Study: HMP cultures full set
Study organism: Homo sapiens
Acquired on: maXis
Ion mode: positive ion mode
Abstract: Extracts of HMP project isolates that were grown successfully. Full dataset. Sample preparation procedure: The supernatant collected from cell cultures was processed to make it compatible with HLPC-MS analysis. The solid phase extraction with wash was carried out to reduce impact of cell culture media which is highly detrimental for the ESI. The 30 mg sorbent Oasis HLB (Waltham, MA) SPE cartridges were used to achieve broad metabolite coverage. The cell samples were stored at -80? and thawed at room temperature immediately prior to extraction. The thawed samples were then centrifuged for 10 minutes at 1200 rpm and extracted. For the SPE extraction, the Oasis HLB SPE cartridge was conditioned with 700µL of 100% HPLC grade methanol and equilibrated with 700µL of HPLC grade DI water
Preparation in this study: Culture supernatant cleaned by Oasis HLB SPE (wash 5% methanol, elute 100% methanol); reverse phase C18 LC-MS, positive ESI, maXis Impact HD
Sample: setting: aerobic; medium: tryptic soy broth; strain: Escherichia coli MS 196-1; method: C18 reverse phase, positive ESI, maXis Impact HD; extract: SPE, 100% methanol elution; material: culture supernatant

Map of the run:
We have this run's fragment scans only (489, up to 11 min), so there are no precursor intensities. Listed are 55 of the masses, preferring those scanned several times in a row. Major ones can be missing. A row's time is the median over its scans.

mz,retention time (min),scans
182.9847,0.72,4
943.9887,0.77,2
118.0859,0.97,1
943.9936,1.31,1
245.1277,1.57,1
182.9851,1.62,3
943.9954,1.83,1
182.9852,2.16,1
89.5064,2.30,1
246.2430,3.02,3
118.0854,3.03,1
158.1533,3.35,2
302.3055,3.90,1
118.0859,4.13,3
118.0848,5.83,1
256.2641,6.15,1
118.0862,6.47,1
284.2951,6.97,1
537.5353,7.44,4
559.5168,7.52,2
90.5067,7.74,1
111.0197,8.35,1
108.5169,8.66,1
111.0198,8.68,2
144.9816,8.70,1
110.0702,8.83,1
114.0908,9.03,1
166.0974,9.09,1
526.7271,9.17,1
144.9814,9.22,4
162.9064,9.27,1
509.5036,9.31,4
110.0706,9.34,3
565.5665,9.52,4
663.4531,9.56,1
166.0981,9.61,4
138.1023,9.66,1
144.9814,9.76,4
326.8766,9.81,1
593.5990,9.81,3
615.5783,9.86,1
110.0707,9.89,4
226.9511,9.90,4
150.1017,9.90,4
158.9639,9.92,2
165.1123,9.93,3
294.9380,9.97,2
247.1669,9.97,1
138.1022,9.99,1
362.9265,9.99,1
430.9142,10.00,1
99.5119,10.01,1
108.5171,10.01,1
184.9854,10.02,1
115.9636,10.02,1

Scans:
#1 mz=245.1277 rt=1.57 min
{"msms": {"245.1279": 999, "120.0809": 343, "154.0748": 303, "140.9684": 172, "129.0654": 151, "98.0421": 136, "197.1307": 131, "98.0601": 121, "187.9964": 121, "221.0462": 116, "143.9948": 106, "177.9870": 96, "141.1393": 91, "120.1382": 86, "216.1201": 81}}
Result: [M+H]+ of C14H16N2O2: cyclo(L-Phe-D-Pro), O=C1NC(Cc2ccccc2)C(=O)N2CCCC12, or an isomer much like it.

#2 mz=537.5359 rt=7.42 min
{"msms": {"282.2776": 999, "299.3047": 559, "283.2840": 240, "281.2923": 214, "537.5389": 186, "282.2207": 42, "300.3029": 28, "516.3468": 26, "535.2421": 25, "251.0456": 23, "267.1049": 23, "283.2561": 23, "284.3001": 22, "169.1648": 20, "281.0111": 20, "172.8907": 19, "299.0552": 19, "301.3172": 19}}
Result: [M+H]+ of C34H68N2O2; a weak lead is N-[2-(hexadecanoylamino)ethyl]hexadecanamide, CCCCCCCCCCCCCCCC(=O)NCCNC(=O)CCCCCCCCCCCCCCC or something close to it. (p = 0.67). Likely class: Fatty Acyls.
Annotated peaks:
- 281.2923: C18H37N2+
- 282.2776: C18H36NO+
- 299.3047: C18H39N2O+
- 537.5389: C34H69N2O2+ (precursor)

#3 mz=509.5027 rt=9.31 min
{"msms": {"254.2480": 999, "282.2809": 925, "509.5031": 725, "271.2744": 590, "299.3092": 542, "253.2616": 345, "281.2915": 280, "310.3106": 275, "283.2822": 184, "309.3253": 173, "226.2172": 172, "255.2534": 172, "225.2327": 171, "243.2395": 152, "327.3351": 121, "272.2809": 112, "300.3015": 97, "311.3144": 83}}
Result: Likely formula C32H64N2O2 ([M+H]+, ion C32H65N2O2+). (p = 0.94).
Annotated peaks:
- 225.2327: C14H29N2+
- 226.2172: C14H28NO+
- 253.2616: C16H33N2+
- 254.2480: C16H32NO+
- 271.2744: C16H35N2O+
- 309.3253: C20H41N2+
- 310.3106: C20H40NO+
- 327.3351: C20H43N2O+
- 509.5031: C32H65N2O2+ (precursor)
Candidates for C32H64N2O2 [M+H]+, with the chance of each:
- 50% N-[2-(tetradecanoylamino)ethyl]hexadecanamide, CCCCCCCCCCCCCCCC(=O)NCCNC(=O)CCCCCCCCCCCCC
- 50% something else

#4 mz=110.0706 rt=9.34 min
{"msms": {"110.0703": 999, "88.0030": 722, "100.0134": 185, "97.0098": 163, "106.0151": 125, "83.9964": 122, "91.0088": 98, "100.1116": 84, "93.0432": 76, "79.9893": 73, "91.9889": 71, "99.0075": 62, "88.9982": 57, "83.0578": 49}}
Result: Likely formula C5H7N3 ([M+H]+, ion C5H8N3+).

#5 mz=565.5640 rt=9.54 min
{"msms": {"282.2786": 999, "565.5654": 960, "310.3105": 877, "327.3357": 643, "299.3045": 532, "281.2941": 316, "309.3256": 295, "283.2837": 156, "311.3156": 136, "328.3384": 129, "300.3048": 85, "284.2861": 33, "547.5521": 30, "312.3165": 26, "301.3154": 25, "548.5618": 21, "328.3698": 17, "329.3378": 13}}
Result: Likely N-[2-(hexadecanoylamino)ethyl]octadecanamide, CCCCCCCCCCCCCCCCCC(=O)NCCNC(=O)CCCCCCCCCCCCCCC or a close isomer (C36H72N2O2, [M+H]+). (p = 0.73). Likely class: Fatty Acyls.
Annotated peaks:
- 281.2941: C18H37N2+
- 282.2786: C18H36NO+
- 299.3045: C18H39N2O+
- 309.3256: C20H41N2+
- 310.3105: C20H40NO+
- 327.3357: C20H43N2O+
- 565.5654: C36H73N2O2+ (precursor)

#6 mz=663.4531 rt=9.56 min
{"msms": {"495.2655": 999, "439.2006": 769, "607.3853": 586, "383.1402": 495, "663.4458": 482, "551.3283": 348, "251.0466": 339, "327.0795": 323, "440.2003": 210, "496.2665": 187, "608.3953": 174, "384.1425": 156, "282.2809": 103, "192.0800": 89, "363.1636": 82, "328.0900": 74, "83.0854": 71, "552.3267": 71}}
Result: Formula C42H63O4P, ion [M+H]+. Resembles Tris(2,4-di-tert-butylphenyl)phosphate (CC(C)(C)c1ccc(OP(=O)(Oc2ccc(C(C)(C)C)cc2C(C)(C)C)Oc2ccc(C(C)(C)C)cc2C(C)(C)C)c(C(C)(C)C)c1) but not peak for peak; possibly an isomer.
Annotated peaks:
- 383.1402: C22H24O4P+
- 439.2006: C26H32O4P+
- 495.2655: C30H40O4P+
- 551.3283: C34H48O4P+
- 608.3953: C38H57O4P+•
- 663.4458: C42H64O4P+ (precursor)

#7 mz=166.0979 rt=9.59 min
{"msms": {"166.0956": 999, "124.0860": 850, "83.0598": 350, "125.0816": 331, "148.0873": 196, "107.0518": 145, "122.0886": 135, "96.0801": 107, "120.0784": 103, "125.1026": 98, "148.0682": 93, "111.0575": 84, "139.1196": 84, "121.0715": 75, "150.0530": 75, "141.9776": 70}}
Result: Likely formula C8H11N3O ([M+H]+, ion C8H12N3O+). A better scan would help confirm this. (p = 0.88).
Annotated peaks:
- 83.0598: C4H7N2+ (loss of C4H5NO)
- 96.0801: C6H10N+ (loss of C2H2N2O)
- 124.0860: C6H10N3+ (loss of C2H2O)
- 148.0873: C8H10N3+ (loss of H2O)
- 166.0956: C8H12N3O+ (precursor)

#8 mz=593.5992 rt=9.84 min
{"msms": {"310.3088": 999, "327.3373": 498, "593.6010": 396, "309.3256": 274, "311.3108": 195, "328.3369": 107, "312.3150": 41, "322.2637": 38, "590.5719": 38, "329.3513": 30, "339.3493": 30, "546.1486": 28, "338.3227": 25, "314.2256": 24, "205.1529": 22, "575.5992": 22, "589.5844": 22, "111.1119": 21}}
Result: Likely CCCCCCCCCCCCCCCCCC(=O)NCCNC(=O)CCCCCCCCCCCCCCCCC or a close isomer (C38H76N2O2, [M+H]+). (p = 0.73). Likely class: Fatty Acyls.
Annotated peaks:
- 309.3256: C20H41N2+
- 310.3088: C20H40NO+
- 327.3373: C20H43N2O+
- 593.6010: C38H77N2O2+ (precursor)

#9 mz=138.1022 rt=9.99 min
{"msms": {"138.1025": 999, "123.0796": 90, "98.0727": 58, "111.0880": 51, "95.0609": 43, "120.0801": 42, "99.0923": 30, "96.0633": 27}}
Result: Likely formula C7H11N3 ([M+H]+, ion C7H12N3+).

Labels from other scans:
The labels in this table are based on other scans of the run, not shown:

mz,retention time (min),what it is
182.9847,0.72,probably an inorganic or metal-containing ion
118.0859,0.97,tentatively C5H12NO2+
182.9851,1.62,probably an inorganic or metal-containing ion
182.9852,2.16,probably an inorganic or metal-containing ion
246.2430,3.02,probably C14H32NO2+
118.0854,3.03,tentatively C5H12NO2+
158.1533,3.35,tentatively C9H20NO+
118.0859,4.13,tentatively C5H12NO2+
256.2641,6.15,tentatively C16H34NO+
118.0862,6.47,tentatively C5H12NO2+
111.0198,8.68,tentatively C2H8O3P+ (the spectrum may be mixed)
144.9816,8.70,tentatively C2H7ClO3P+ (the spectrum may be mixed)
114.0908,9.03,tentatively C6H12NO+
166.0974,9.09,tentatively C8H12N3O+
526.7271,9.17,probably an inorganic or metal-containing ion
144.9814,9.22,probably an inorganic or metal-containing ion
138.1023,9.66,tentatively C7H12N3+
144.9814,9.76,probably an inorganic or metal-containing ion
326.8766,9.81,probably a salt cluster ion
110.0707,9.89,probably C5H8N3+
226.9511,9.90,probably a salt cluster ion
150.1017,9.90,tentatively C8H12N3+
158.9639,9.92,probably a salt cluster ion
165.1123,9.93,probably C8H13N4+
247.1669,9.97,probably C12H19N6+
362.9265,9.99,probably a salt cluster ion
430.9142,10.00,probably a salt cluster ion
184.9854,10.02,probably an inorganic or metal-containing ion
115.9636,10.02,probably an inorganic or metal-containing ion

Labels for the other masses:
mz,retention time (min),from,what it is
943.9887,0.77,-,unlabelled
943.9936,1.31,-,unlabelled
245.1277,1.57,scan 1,"likely cyclo(L-Phe-D-Pro) or an isomer, C14H16N2O2 [M+H]+"
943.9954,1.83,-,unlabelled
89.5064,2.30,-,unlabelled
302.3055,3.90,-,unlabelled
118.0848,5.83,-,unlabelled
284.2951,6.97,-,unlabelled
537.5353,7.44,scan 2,"tentatively N-[2-(hexadecanoylamino)ethyl]hexadecanamide or an isomer, C34H68N2O2 [M+H]+, usually a lab contaminant"
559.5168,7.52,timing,"probably [M+Na]+ of the molecule that gives 537.5353 (tentatively N-[2-(hexadecanoylamino)ethyl]hexadecanamide or an isomer), usually a lab contaminant"
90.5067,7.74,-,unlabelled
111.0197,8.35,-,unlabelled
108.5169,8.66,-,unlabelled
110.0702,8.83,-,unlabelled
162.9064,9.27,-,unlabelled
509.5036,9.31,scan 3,probably C32H64N2O2 [M+H]+
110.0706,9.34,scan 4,probably C5H7N3 [M+H]+
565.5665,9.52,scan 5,"likely N-[2-(hexadecanoylamino)ethyl]octadecanamide or an isomer, C36H72N2O2 [M+H]+, usually a lab contaminant"
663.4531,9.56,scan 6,"tentatively Tris(2,4-di-tert-butylphenyl)phosphate or an isomer, C42H63O4P [M+H]+, usually a lab contaminant"
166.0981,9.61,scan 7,probably C8H11N3O [M+H]+
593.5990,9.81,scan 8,"likely CCCCCCCCCCCCCCCCCC(=O)NCCNC(=O)CCCCCCCCCCCCCCCCC or an isomer, C38H76N2O2 [M+H]+, usually a lab contaminant"
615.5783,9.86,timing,"probably [M+Na]+ of the molecule that gives 593.5990 (C38H76N2O2), usually a lab contaminant"
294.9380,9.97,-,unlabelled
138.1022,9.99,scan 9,probably C7H11N3 [M+H]+
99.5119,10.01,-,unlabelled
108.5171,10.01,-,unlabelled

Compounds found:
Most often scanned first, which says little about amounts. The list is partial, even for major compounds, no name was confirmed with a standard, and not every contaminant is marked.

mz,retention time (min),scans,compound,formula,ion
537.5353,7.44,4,"tentatively N-[2-(hexadecanoylamino)ethyl]hexadecanamide or an isomer, usually a lab contaminant",C34H68N2O2,[M+H]+
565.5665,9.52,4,"likely N-[2-(hexadecanoylamino)ethyl]octadecanamide or an isomer, usually a lab contaminant",C36H72N2O2,[M+H]+
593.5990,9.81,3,"likely CCCCCCCCCCCCCCCCCC(=O)NCCNC(=O)CCCCCCCCCCCCCCCCC or an isomer, usually a lab contaminant",C38H76N2O2,[M+H]+
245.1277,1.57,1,likely cyclo(L-Phe-D-Pro) or an isomer,C14H16N2O2,[M+H]+
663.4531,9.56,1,"tentatively Tris(2,4-di-tert-butylphenyl)phosphate or an isomer, usually a lab contaminant",C42H63O4P,[M+H]+